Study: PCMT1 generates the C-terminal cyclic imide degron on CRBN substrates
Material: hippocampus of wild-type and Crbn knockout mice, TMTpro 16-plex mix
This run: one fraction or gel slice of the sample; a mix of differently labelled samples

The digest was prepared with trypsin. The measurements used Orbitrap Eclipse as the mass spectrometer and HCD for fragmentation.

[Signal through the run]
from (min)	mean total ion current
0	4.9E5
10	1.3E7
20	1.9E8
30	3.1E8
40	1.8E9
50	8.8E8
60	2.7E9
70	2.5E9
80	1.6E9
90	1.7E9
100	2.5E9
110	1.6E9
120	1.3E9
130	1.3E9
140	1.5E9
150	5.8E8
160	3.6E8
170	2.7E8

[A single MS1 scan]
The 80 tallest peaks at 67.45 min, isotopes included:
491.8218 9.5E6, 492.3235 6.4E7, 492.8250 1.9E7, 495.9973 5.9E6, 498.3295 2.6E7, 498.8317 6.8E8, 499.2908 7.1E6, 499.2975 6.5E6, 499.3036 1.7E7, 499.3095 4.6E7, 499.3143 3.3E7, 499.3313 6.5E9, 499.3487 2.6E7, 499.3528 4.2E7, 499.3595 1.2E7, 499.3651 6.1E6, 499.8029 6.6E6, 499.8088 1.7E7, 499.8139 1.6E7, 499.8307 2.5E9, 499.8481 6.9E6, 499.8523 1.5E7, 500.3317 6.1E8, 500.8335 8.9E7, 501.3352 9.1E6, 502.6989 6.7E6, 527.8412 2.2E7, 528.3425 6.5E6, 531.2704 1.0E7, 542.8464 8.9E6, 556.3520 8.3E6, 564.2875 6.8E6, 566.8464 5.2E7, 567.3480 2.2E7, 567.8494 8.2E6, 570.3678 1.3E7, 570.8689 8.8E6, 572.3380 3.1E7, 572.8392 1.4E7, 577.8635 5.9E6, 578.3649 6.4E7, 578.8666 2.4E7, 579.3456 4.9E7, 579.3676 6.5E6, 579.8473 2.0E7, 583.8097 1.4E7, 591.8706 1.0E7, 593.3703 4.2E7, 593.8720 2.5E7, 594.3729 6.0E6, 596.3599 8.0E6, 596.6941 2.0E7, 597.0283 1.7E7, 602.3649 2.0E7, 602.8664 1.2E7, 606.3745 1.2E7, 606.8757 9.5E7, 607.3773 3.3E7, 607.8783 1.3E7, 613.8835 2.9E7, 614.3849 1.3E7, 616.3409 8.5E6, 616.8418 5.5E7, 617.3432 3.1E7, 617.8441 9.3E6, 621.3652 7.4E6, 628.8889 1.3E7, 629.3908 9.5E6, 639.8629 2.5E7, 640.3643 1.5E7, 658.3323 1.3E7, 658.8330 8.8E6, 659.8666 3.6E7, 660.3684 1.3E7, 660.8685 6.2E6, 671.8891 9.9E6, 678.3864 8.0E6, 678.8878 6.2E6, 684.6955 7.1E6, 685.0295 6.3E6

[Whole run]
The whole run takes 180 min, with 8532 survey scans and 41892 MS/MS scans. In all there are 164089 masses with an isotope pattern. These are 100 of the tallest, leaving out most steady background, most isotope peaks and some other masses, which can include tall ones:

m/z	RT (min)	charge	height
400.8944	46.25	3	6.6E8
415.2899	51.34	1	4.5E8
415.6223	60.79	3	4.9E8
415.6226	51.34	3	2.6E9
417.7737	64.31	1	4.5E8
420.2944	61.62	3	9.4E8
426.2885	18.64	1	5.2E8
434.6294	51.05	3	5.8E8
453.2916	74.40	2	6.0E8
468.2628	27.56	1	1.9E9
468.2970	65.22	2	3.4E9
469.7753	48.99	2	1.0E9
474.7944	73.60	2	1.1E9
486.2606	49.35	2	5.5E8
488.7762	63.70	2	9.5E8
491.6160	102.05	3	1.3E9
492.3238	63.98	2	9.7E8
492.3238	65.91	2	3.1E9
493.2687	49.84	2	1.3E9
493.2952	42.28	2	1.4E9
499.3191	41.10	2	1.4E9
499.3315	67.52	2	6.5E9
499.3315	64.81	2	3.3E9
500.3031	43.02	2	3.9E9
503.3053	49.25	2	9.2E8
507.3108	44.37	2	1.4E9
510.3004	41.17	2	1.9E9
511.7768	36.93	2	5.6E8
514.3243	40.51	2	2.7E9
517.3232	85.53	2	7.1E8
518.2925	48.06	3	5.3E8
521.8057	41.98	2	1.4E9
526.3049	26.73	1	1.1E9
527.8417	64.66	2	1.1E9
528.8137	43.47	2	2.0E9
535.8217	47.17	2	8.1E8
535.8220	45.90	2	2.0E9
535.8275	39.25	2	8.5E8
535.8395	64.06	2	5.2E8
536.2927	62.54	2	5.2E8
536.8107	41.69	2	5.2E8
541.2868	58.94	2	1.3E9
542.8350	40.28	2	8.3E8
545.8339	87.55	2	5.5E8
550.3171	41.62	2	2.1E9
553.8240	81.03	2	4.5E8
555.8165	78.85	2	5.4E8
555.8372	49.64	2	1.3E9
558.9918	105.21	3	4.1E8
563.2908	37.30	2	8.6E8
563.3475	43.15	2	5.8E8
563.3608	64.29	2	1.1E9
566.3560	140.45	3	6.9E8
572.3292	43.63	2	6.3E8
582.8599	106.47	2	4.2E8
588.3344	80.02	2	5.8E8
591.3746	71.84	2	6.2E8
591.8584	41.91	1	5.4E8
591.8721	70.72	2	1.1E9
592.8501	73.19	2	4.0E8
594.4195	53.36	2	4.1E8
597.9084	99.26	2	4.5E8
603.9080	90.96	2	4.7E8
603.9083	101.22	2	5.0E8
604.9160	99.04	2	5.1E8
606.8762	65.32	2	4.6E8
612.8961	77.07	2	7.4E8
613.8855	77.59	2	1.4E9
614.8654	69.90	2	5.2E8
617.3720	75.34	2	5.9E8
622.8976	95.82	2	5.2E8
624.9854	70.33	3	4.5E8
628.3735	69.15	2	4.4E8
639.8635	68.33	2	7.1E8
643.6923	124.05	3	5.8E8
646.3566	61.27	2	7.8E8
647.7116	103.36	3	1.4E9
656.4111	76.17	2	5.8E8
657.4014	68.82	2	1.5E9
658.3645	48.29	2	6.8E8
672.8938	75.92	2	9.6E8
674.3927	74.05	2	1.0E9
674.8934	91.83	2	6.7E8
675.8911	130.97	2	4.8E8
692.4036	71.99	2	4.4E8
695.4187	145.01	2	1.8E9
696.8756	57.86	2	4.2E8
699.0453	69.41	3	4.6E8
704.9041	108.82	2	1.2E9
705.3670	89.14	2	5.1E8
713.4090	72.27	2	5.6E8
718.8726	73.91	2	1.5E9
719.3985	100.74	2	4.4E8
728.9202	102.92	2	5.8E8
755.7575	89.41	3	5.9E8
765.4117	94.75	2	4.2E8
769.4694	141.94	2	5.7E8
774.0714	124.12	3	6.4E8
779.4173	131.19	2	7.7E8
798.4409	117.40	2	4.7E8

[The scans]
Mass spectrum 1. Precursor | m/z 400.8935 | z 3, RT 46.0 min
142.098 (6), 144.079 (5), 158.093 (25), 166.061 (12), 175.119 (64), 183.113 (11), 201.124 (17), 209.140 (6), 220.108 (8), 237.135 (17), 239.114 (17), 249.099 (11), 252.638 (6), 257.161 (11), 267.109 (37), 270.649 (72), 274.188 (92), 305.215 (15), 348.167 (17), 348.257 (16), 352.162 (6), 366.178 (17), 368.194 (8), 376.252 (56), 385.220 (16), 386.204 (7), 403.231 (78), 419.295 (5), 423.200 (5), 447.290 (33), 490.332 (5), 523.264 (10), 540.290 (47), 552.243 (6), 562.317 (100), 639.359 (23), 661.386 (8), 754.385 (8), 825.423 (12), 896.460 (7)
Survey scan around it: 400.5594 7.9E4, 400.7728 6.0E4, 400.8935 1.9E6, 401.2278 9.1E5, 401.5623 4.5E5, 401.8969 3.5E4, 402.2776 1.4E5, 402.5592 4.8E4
Sequences that fit:
1. (+304.21)-AADVHEVR (prob. 0.99)
Fragment annotation: 562.317 b3; 274.188 y2; 403.231 y3; 270.649 y4^2; 175.119 y1; 376.252 b1; 540.290 y4; 267.109 HE internal; 447.290 b2; 158.093 y1-NH3; 639.359 y5; 366.178 VHE internal; 348.167 VHE-H2O internal; 239.114 HE-CO internal; 237.135 VH internal; 385.220 y3-H2O; 348.257 a1; 305.215 intact tag; 825.423 y7; 249.099 HE-H2O internal; 257.161 y2-NH3; 523.264 y4-NH3; 754.385 y6; 661.386 b4; 386.204 y3-NH3; 352.162 DVH internal; 209.140 VH-CO internal; 423.200 ADVH internal; 419.295 a2

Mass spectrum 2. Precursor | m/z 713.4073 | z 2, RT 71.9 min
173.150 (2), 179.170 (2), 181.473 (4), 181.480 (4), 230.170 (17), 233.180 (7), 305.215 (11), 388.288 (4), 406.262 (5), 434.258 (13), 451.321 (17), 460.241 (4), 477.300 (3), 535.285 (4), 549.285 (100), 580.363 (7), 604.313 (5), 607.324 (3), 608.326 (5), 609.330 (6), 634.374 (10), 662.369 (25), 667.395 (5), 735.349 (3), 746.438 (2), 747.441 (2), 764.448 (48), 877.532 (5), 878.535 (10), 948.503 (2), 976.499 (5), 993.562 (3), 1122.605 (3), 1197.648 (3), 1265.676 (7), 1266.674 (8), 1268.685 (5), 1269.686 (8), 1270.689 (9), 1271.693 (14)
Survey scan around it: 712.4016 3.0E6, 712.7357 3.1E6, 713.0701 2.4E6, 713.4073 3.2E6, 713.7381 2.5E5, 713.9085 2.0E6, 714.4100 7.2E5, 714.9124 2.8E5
Sequences that fit:
1. (+304.21)-EDIPSEK(+304.21) (prob. 0.99)
Fragment annotation: 549.285 b2; 764.448 y4; 662.369 b3; 451.321 y1; 434.258 b1; 305.215 intact tag; 634.374 a3; 580.363 y2; 877.532 y5; 667.395 y3; 406.262 a1; 746.438 y4-H2O

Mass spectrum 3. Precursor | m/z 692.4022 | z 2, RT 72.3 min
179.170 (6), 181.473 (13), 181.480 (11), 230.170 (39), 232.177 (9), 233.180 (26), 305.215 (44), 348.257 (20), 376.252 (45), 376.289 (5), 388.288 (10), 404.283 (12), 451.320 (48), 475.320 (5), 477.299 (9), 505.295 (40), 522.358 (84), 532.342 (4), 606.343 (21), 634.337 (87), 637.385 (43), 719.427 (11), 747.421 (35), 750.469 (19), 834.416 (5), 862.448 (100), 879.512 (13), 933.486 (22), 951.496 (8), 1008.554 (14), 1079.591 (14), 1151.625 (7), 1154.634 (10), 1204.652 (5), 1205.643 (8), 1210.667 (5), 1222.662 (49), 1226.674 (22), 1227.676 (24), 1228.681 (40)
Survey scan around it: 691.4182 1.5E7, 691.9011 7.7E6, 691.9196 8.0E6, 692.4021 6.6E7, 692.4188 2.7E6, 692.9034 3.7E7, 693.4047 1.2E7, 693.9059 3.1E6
Sequences that fit:
1. (+304.21)-AEEIDAK(+304.21) (prob. 0.99)
Fragment annotation: 862.448 b5; 634.337 b3; 522.358 y2; 451.320 y1; 376.252 b1; 305.215 intact tag; 637.385 y3; 505.295 b2; 747.421 b4; 933.486 b6; 606.343 a3; 348.257 a1; 750.469 y4; 1008.554 y6; 879.512 y5; 719.427 a4; 477.299 a2

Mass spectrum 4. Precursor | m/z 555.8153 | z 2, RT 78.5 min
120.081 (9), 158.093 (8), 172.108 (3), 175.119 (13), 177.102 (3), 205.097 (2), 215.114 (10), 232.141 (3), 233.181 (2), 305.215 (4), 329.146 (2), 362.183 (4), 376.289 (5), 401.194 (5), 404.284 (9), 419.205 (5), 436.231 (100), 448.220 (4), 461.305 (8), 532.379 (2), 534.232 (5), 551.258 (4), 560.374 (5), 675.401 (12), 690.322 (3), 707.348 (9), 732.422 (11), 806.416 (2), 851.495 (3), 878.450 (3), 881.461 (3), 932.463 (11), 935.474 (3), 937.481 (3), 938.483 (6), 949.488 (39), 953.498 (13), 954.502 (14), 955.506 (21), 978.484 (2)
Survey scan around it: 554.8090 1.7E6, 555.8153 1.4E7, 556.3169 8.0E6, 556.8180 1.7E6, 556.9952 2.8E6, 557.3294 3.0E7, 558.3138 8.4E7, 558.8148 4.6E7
Sequences that fit:
1. (+304.21)-VGVN(+0.98)GFGR (prob. 0.99)
Fragment annotation: 436.231 y4; 175.119 y1; 675.401 b4; 732.422 b5; 215.114 y2-NH3; 120.081 Imm-F; 404.284 b1; 707.348 y7; 158.093 y1-NH3; 461.305 b2; 419.205 y4-NH3; 376.289 a1; 534.232 y5-NH3; 560.374 b3; 551.258 y5; 305.215 intact tag; 362.183 y3-NH3; 232.141 y2; 690.322 y7-NH3; 177.102 GF-CO internal; 205.097 GF internal; 532.379 a3; 329.146 GVN(+0.98)G internal

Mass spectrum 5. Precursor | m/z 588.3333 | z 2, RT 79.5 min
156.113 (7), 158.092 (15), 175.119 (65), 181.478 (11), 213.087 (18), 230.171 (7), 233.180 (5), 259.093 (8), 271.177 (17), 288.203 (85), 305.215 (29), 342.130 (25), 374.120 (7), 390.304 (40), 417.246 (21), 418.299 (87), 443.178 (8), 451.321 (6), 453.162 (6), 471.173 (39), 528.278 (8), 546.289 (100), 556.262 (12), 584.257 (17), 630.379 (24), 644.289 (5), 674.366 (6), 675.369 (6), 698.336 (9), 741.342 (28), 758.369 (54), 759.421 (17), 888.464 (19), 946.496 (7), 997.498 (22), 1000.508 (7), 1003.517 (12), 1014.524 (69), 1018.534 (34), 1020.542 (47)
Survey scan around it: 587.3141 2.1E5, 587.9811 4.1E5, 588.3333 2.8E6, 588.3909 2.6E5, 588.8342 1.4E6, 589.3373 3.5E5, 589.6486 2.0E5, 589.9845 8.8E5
Sequences that fit:
1. (+304.21)-IPDEELR (prob. 0.99)
Fragment annotation: 546.289 y4; 418.299 b1; 288.203 y2; 175.119 y1; 758.369 y6; 390.304 a1; 471.173 PDEE internal; 305.215 intact tag; 741.342 y6-NH3; 342.130 PDE internal; 630.379 b3; 417.246 y3; 888.464 b5; 213.087 PD internal; 271.177 y2-NH3; 759.421 b4; 584.257 PDEEL internal; 158.092 y1-NH3; 259.093 EE internal; 528.278 y4-H2O; 374.120 DEE internal; 644.289 y5-NH3

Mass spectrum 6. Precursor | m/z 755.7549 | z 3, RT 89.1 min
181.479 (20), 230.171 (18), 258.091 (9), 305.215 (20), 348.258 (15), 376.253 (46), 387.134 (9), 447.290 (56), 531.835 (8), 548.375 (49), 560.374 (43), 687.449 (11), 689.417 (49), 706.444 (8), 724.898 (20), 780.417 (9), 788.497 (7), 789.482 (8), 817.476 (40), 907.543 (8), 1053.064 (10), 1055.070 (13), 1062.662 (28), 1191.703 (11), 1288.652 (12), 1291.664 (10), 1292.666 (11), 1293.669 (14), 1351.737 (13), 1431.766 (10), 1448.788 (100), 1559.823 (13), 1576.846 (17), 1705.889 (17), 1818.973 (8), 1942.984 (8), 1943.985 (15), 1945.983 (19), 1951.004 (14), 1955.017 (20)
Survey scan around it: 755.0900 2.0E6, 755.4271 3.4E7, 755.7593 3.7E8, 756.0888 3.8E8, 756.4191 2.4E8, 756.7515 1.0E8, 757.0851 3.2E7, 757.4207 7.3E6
Sequences that fit:
1. (+304.21)-AALEQPC(+57.02)EGSLTRPK(+304.21) (prob. 0.99)
Fragment annotation: 1448.788 y10; 447.290 b2; 548.375 y2; 689.417 b4; 376.253 b1; 560.374 b3; 817.476 b5; 1062.662 y7; 724.898 y10^2; 305.215 intact tag; 1705.889 y12; 1576.846 y11; 348.258 a1; 1559.823 y11-NH3; 1351.737 y9; 1191.703 y8; 687.449 y3-NH3; 1431.766 y10-NH3; 258.091 PC(+57.02) internal; 780.417 y11-NH3^2; 387.134 PC(+57.02)E internal; 789.482 a5; 531.835 y7^2; 1818.973 y13; 788.497 y4-NH3

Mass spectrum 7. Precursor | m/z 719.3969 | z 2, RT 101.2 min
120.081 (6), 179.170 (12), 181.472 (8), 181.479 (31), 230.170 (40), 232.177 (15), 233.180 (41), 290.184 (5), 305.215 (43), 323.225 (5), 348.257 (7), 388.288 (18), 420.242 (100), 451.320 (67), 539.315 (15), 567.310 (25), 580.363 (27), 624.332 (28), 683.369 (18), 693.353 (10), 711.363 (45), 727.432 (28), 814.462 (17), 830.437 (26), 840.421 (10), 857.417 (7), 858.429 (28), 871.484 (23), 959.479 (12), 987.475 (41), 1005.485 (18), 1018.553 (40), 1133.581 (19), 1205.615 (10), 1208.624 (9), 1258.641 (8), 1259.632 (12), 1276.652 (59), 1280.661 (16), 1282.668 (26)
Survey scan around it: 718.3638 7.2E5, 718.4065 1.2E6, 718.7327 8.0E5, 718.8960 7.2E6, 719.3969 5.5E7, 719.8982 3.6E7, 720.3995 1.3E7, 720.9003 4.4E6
Sequences that fit:
1. (+304.21)-DFGSFEK(+304.21) (prob. 0.99)
Fragment annotation: 420.242 b1; 451.320 y1; 711.363 b4; 305.215 intact tag; 987.475 b6; 1018.553 y6; 727.432 y3; 858.429 b5; 624.332 b3; 580.363 y2; 830.437 a5; 567.310 b2; 871.484 y5; 683.369 a4; 814.462 y4; 539.315 a2; 959.479 a6; 840.421 b5-H2O; 693.353 b4-H2O; 120.081 Imm-F

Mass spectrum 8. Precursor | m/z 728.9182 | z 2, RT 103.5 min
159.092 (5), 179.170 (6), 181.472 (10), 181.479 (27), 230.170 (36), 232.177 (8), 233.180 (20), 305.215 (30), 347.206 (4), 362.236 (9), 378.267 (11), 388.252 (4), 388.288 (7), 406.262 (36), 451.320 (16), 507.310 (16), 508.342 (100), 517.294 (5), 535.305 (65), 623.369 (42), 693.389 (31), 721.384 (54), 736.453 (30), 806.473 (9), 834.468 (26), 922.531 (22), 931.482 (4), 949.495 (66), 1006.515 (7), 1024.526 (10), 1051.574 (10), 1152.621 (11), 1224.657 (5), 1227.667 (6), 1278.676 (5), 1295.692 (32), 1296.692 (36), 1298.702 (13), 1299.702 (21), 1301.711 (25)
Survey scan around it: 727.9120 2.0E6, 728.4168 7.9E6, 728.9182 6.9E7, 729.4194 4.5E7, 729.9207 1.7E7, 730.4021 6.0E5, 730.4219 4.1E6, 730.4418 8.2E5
Sequences that fit:
1. (+304.21)-TEWLDGK(+304.21) (prob. 0.99)
Fragment annotation: 508.342 y2; 949.495 b5; 535.305 b2; 721.384 b3; 623.369 y3; 406.262 b1; 693.389 a3; 736.453 y4; 305.215 intact tag; 834.468 b4; 922.531 y5; 451.320 y1; 507.310 a2; 378.267 a1; 1051.574 y6; 806.473 a4; 1006.515 b6; 159.092 Imm-W; 517.294 b2-H2O; 931.482 b5-H2O

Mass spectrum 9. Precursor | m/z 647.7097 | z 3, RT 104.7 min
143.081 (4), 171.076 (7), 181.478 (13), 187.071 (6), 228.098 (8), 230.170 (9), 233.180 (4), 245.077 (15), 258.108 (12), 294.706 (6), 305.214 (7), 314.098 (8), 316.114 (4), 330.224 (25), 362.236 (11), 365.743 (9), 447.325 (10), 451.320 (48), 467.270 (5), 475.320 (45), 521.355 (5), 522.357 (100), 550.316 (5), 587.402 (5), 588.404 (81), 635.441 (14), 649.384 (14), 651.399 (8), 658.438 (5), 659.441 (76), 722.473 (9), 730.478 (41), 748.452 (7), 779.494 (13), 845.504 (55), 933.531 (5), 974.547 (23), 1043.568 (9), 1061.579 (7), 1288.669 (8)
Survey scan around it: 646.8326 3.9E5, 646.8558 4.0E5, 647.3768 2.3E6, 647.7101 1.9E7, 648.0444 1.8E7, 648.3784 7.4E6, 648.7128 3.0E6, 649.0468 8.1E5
Sequences that fit:
1. (+304.21)-GILAADESTGSIAK(+304.21) (prob. 0.99)
Fragment annotation: 522.357 y2; 588.404 b3; 659.441 b4; 845.504 b6; 451.320 y1; 475.320 b2; 730.478 b5; 974.547 b7; 245.077 DE internal; 635.441 y3; 779.494 y5; 258.108 AAD internal; 362.236 b1; 447.325 a2; 1043.568 b8-H2O; 722.473 y4; 1288.669 b11-H2O; 305.214 intact tag; 1061.579 b8; 187.071 AD internal; 143.081 AA internal; 316.114 ADE internal

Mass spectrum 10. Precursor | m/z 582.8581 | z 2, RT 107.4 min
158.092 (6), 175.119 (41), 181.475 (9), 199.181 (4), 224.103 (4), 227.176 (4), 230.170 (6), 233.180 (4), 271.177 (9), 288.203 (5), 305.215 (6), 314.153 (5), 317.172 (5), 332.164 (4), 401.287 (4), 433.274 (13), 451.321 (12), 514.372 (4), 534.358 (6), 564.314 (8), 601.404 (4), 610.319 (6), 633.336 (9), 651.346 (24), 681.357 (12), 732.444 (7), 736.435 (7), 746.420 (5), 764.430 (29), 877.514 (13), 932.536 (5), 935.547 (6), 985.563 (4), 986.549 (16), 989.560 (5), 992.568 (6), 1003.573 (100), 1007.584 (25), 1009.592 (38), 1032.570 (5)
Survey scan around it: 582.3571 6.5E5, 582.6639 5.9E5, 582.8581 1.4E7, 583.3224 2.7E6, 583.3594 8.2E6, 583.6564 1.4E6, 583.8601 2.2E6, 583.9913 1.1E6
Sequences that fit:
1. (+304.21)-QMSLLLR (prob. 0.99)
Fragment annotation: 175.119 y1; 764.430 b4; 651.346 b3; 877.514 b5; 433.274 b1; 271.177 y2-NH3; 633.336 b3-H2O; 564.314 b2; 732.444 y6; 736.435 a4; 158.092 y1-NH3; 305.215 intact tag; 288.203 y2; 746.420 b4-H2O; 314.153 MSL-H2O internal; 514.372 y4; 601.404 y5; 401.287 y3; 332.164 MSL internal

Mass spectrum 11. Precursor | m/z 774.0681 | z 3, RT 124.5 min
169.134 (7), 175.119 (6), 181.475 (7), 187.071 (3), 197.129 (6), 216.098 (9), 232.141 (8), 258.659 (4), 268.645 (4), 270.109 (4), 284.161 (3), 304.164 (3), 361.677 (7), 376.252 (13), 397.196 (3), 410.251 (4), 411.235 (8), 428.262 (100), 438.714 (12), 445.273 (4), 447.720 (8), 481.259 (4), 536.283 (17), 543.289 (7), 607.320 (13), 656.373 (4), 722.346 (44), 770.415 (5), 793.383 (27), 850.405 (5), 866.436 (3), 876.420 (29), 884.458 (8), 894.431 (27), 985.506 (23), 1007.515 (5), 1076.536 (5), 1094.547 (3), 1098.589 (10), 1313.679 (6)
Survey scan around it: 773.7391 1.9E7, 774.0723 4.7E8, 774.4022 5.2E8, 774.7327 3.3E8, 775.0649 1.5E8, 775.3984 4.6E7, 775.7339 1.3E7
Sequences that fit:
1. (+304.21)-AC(+57.02)ADATLSQITNNIDPVGR (prob. 0.99)
Fragment annotation: 428.262 y4; 722.346 b4; 876.420 b6-H2O; 793.383 b5; 894.431 b6; 985.506 y9; 536.283 b2; 607.320 b3; 376.252 b1; 1098.589 y10; 216.098 SQ internal; 232.141 y2; 884.458 y8; 411.235 y4-NH3; 543.289 y5; 169.134 PV-CO internal; 175.119 y1; 1313.679 y12; 197.129 PV internal; 1076.536 b8-H2O; 770.415 y7; 1007.515 b7; 410.251 y4-H2O; 656.373 y6; 1094.547 b8; 187.071 AD internal; 866.436 a6

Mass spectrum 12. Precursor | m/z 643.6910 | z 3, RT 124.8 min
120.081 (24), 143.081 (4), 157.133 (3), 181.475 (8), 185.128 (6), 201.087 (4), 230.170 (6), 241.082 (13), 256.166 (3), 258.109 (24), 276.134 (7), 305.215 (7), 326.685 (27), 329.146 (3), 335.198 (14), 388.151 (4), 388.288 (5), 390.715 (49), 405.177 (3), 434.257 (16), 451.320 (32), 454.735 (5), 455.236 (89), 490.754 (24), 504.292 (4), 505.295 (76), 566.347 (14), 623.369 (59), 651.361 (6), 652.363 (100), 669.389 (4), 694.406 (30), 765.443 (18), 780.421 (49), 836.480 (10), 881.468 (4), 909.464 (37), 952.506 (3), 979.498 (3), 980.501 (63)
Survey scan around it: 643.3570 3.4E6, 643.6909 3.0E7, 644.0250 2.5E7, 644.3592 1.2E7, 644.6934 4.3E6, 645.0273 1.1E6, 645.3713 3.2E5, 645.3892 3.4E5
Sequences that fit:
1. (+304.21)-EAFQEALAAAGDK(+304.21) (prob. 0.99)
Fragment annotation: 652.363 b3; 505.295 b2; 980.501 b6; 623.369 y3; 780.421 b4; 909.464 b5; 451.320 y1; 694.406 y4; 120.081 Imm-F; 258.109 QE internal; 765.443 y5; 434.257 b1; 566.347 y2; 836.480 y6; 276.134 FQ internal; 305.215 intact tag; 185.128 AL internal; 143.081 AA internal; 881.468 a5; 201.087 EA internal; 952.506 a6; 157.133 AL-CO internal; 256.166 ALA internal; 405.177 FQE internal; 329.146 QEA internal

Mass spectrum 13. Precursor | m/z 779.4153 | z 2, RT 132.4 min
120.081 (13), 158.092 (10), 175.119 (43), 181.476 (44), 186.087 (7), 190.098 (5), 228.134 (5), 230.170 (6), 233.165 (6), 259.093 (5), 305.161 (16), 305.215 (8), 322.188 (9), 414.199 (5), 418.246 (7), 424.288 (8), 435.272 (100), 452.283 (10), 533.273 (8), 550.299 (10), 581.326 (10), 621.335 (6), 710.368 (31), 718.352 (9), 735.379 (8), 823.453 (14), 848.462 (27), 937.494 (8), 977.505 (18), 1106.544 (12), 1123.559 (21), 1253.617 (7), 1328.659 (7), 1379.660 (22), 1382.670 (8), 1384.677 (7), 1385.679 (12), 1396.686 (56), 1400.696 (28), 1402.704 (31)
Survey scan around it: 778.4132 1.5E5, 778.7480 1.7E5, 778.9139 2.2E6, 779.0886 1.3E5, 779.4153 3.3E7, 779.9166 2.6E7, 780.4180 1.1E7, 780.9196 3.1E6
Sequences that fit:
1. (+304.21)-FEELNADLFR (prob. 0.99)
Fragment annotation: 435.272 y3; 175.119 y1; 710.368 b3; 848.462 y7; 1123.559 b7; 977.505 y8; 305.161 y2-NH3; 823.453 b4; 120.081 Imm-F; 1106.544 y9; 452.283 b1; 550.299 y4; 581.326 b2; 158.092 y1-NH3; 322.188 y2; 718.352 y6-NH3; 424.288 a1; 735.379 y6; 937.494 b5; 305.215 intact tag; 533.273 y4-NH3; 186.087 NA internal; 418.246 y3-NH3; 621.335 y5; 414.199 LNAD internal; 259.093 EE internal; 228.134 LN internal

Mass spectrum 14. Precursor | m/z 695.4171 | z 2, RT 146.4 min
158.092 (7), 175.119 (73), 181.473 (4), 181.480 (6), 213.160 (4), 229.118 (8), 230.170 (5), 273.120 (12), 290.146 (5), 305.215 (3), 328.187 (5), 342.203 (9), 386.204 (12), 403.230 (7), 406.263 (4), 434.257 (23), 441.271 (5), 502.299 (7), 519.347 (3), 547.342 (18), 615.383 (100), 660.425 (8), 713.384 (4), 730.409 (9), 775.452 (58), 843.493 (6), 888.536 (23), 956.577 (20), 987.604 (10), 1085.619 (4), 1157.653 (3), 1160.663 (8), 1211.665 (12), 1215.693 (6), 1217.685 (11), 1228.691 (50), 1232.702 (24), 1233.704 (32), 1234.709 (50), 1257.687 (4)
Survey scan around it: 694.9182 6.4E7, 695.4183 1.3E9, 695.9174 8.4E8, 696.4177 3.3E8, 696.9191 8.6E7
Sequences that fit:
1. (+304.21)-EIIDLVLDR (prob. 0.99)
Fragment annotation: 615.383 y5; 175.119 y1; 775.452 b4; 434.257 b1; 888.536 b5; 956.577 y8; 547.342 b2; 386.204 y3-NH3; 273.120 y2-NH3; 987.604 b6; 342.203 IID internal; 730.409 y6; 660.425 b3; 229.118 ID internal; 158.092 y1-NH3; 502.299 y4; 403.230 y3; 843.493 y7; 290.146 y2; 441.271 IDLV internal; 328.187 DLV internal; 713.384 y6-NH3; 406.263 a1; 213.160 LV internal; 305.215 intact tag; 519.347 a2

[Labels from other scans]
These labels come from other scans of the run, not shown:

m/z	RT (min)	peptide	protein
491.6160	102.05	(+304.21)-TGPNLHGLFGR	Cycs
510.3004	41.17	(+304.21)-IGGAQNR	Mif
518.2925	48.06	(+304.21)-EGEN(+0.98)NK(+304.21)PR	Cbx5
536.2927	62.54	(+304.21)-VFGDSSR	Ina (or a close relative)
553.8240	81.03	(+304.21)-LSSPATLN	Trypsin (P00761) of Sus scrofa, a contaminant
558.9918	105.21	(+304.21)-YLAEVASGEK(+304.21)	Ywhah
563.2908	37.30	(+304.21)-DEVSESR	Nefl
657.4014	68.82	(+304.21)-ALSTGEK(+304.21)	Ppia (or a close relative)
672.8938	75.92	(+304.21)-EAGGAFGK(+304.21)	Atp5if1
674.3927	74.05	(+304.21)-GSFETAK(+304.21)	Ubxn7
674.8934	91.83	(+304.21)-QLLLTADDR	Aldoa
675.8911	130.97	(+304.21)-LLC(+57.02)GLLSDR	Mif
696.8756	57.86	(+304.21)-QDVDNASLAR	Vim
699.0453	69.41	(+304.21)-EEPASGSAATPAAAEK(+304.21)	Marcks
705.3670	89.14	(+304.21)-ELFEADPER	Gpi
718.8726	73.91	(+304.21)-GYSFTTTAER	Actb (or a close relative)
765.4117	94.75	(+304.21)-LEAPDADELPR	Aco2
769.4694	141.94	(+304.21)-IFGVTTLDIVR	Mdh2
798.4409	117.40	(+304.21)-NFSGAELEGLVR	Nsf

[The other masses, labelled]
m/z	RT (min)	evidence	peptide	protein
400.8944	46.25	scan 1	(+304.21)-AADVHEVR	Pkm
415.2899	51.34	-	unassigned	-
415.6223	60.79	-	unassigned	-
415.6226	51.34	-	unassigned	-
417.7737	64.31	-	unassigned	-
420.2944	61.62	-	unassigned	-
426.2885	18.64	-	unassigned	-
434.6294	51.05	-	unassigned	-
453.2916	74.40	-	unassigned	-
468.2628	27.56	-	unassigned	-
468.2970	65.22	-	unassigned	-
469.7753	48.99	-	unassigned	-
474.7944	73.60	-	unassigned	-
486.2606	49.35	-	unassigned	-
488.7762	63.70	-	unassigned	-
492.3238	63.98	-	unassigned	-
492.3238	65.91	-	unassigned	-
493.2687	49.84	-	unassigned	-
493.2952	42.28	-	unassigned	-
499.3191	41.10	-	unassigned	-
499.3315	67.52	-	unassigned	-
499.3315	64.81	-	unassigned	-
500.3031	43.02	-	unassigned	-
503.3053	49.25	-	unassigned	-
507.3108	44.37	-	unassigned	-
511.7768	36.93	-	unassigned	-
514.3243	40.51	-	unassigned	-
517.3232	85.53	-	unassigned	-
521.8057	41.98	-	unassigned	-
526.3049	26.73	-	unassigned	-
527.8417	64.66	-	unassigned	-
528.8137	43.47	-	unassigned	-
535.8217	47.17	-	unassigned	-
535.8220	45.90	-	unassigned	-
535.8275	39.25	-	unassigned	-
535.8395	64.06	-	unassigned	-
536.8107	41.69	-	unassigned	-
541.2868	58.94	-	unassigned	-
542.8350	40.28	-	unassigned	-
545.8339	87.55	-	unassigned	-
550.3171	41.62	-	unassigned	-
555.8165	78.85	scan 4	(+304.21)-VGVN(+0.98)GFGR	Gapdh
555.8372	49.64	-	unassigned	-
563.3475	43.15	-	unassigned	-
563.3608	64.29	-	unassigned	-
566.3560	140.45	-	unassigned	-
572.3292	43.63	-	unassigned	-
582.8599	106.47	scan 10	(+304.21)-QMSLLLR	Atp5f1a
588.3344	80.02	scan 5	(+304.21)-IPDEELR	Sh3gl2 (or a close relative)
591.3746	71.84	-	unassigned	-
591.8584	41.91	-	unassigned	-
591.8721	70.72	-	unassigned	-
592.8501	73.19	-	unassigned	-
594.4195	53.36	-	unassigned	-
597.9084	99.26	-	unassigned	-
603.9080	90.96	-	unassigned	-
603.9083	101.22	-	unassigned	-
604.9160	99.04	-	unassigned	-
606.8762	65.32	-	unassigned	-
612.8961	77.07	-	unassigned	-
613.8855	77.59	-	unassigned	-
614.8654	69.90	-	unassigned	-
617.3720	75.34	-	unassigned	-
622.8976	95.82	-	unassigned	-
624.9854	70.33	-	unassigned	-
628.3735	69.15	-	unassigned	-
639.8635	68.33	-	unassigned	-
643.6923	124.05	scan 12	(+304.21)-EAFQEALAAAGDK(+304.21)	Txn
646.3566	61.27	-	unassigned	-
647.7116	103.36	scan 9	(+304.21)-GILAADESTGSIAK(+304.21)	Aldoa
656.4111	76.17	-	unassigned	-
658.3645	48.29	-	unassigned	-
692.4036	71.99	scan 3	(+304.21)-AEEIDAK(+304.21)	Atp6v1e1 (or a close relative)
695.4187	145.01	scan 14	(+304.21)-EIIDLVLDR	Tuba1a (or a close relative)
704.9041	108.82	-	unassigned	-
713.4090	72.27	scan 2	(+304.21)-EDIPSEK(+304.21)	Pea15
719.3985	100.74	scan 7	(+304.21)-DFGSFEK(+304.21)	Sod2
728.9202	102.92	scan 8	(+304.21)-TEWLDGK(+304.21)	Ppia (or a close relative)
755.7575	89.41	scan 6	(+304.21)-AALEQPC(+57.02)EGSLTRPK(+304.21)	Cplx2
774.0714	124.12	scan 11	(+304.21)-AC(+57.02)ADATLSQITNNIDPVGR	Gnb1
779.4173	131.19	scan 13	(+304.21)-FEELNADLFR	Hspa8 (or a close relative)

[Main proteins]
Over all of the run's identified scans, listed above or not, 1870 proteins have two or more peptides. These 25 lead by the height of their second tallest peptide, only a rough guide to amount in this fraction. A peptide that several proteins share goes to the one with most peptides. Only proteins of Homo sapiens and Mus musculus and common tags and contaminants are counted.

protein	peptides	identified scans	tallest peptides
Fructose-bisphosphate aldolase A (Aldoa, P05064)	10	74	1.4E9 6.7E8 5.1E7
Peptidyl-prolyl cis-trans isomerase A (Ppia, P17742)	7	80	1.5E9 5.8E8 5.2E7
Macrophage migration inhibitory factor (Mif, P34884)	2	22	1.9E9 4.8E8
Dihydropyrimidinase-related protein 2 (Dpysl2, O08553)	14	139	5.3E8 4.6E8 2.5E8
Glyceraldehyde-3-phosphate dehydrogenase (Gapdh, P16858)	16	118	5.4E8 3.8E8 3.3E7
Guanine nucleotide-binding protein G(I)/G(S)/G(T) subunit beta-1 (Gnb1, P62874)	6	63	6.4E8 3.0E8 9.2E7
ATP synthase F(1) complex subunit alpha, mitochondrial (Atp5f1a, Q03265)	14	30	4.2E8 2.9E8 1.0E8
Heat shock cognate 71 kDa protein (Hspa8, P63017)	17	114	7.7E8 2.8E8 1.5E8
Vesicle-fusing ATPase (Nsf, P46460)	12	35	4.7E8 2.7E8 3.3E7
Sodium/potassium-transporting ATPase subunit alpha-3 (Atp1a3, Q6PIC6)	22	56	3.4E8 2.4E8 2.3E8
ATP synthase F(1) complex catalytic subunit beta, mitochondrial (Atp5f1b, P56480)	17	80	3.9E8 2.3E8 3.4E7
Actin, cytoplasmic 1 (Actb, P60710)	35	155	1.5E9 2.1E8 6.6E7
Synapsin-1 (Syn1, O88935)	18	102	2.0E8 2.0E8 5.8E7
14-3-3 protein gamma (Ywhag, P61982)	7	71	1.2E9 2.0E8 8.4E7
Solute carrier family 25 member 3 (Slc25a3, Q8VEM8)	4	18	3.0E8 2.0E8 1.2E8
Glutamate dehydrogenase 1, mitochondrial (Glud1, P26443)	6	20	2.7E8 1.9E8 8.7E6
Non-selective voltage-gated ion channel VDAC1 (Vdac1, Q60932)	11	50	2.9E8 1.8E8 1.4E8
Microtubule-associated protein 2 (Map2, P20357)	15	34	2.7E8 1.7E8 4.4E7
Protein kinase C gamma type (Prkcg, P63318)	7	17	2.3E8 1.7E8 9.4E7
Tubulin alpha-1A chain (Tuba1a, P68369) (or a close relative)	22	182	1.8E9 1.6E8 1.4E8
Heat shock protein HSP 90-alpha (Hsp90aa1, P07901)	11	33	3.7E8 1.6E8 9.3E7
Spectrin beta chain (Sptbn2, Q68FG2)	19	32	2.1E8 1.6E8 7.2E7
Vimentin (Vim, P20152)	8	16	4.2E8 1.6E8 5.2E7
Spectrin alpha chain, non-erythrocytic 1 (Sptan1, P16546)	40	106	2.5E8 1.5E8 1.3E8
Aconitate hydratase, mitochondrial (Aco2, Q99KI0)	17	37	4.2E8 1.5E8 2.7E7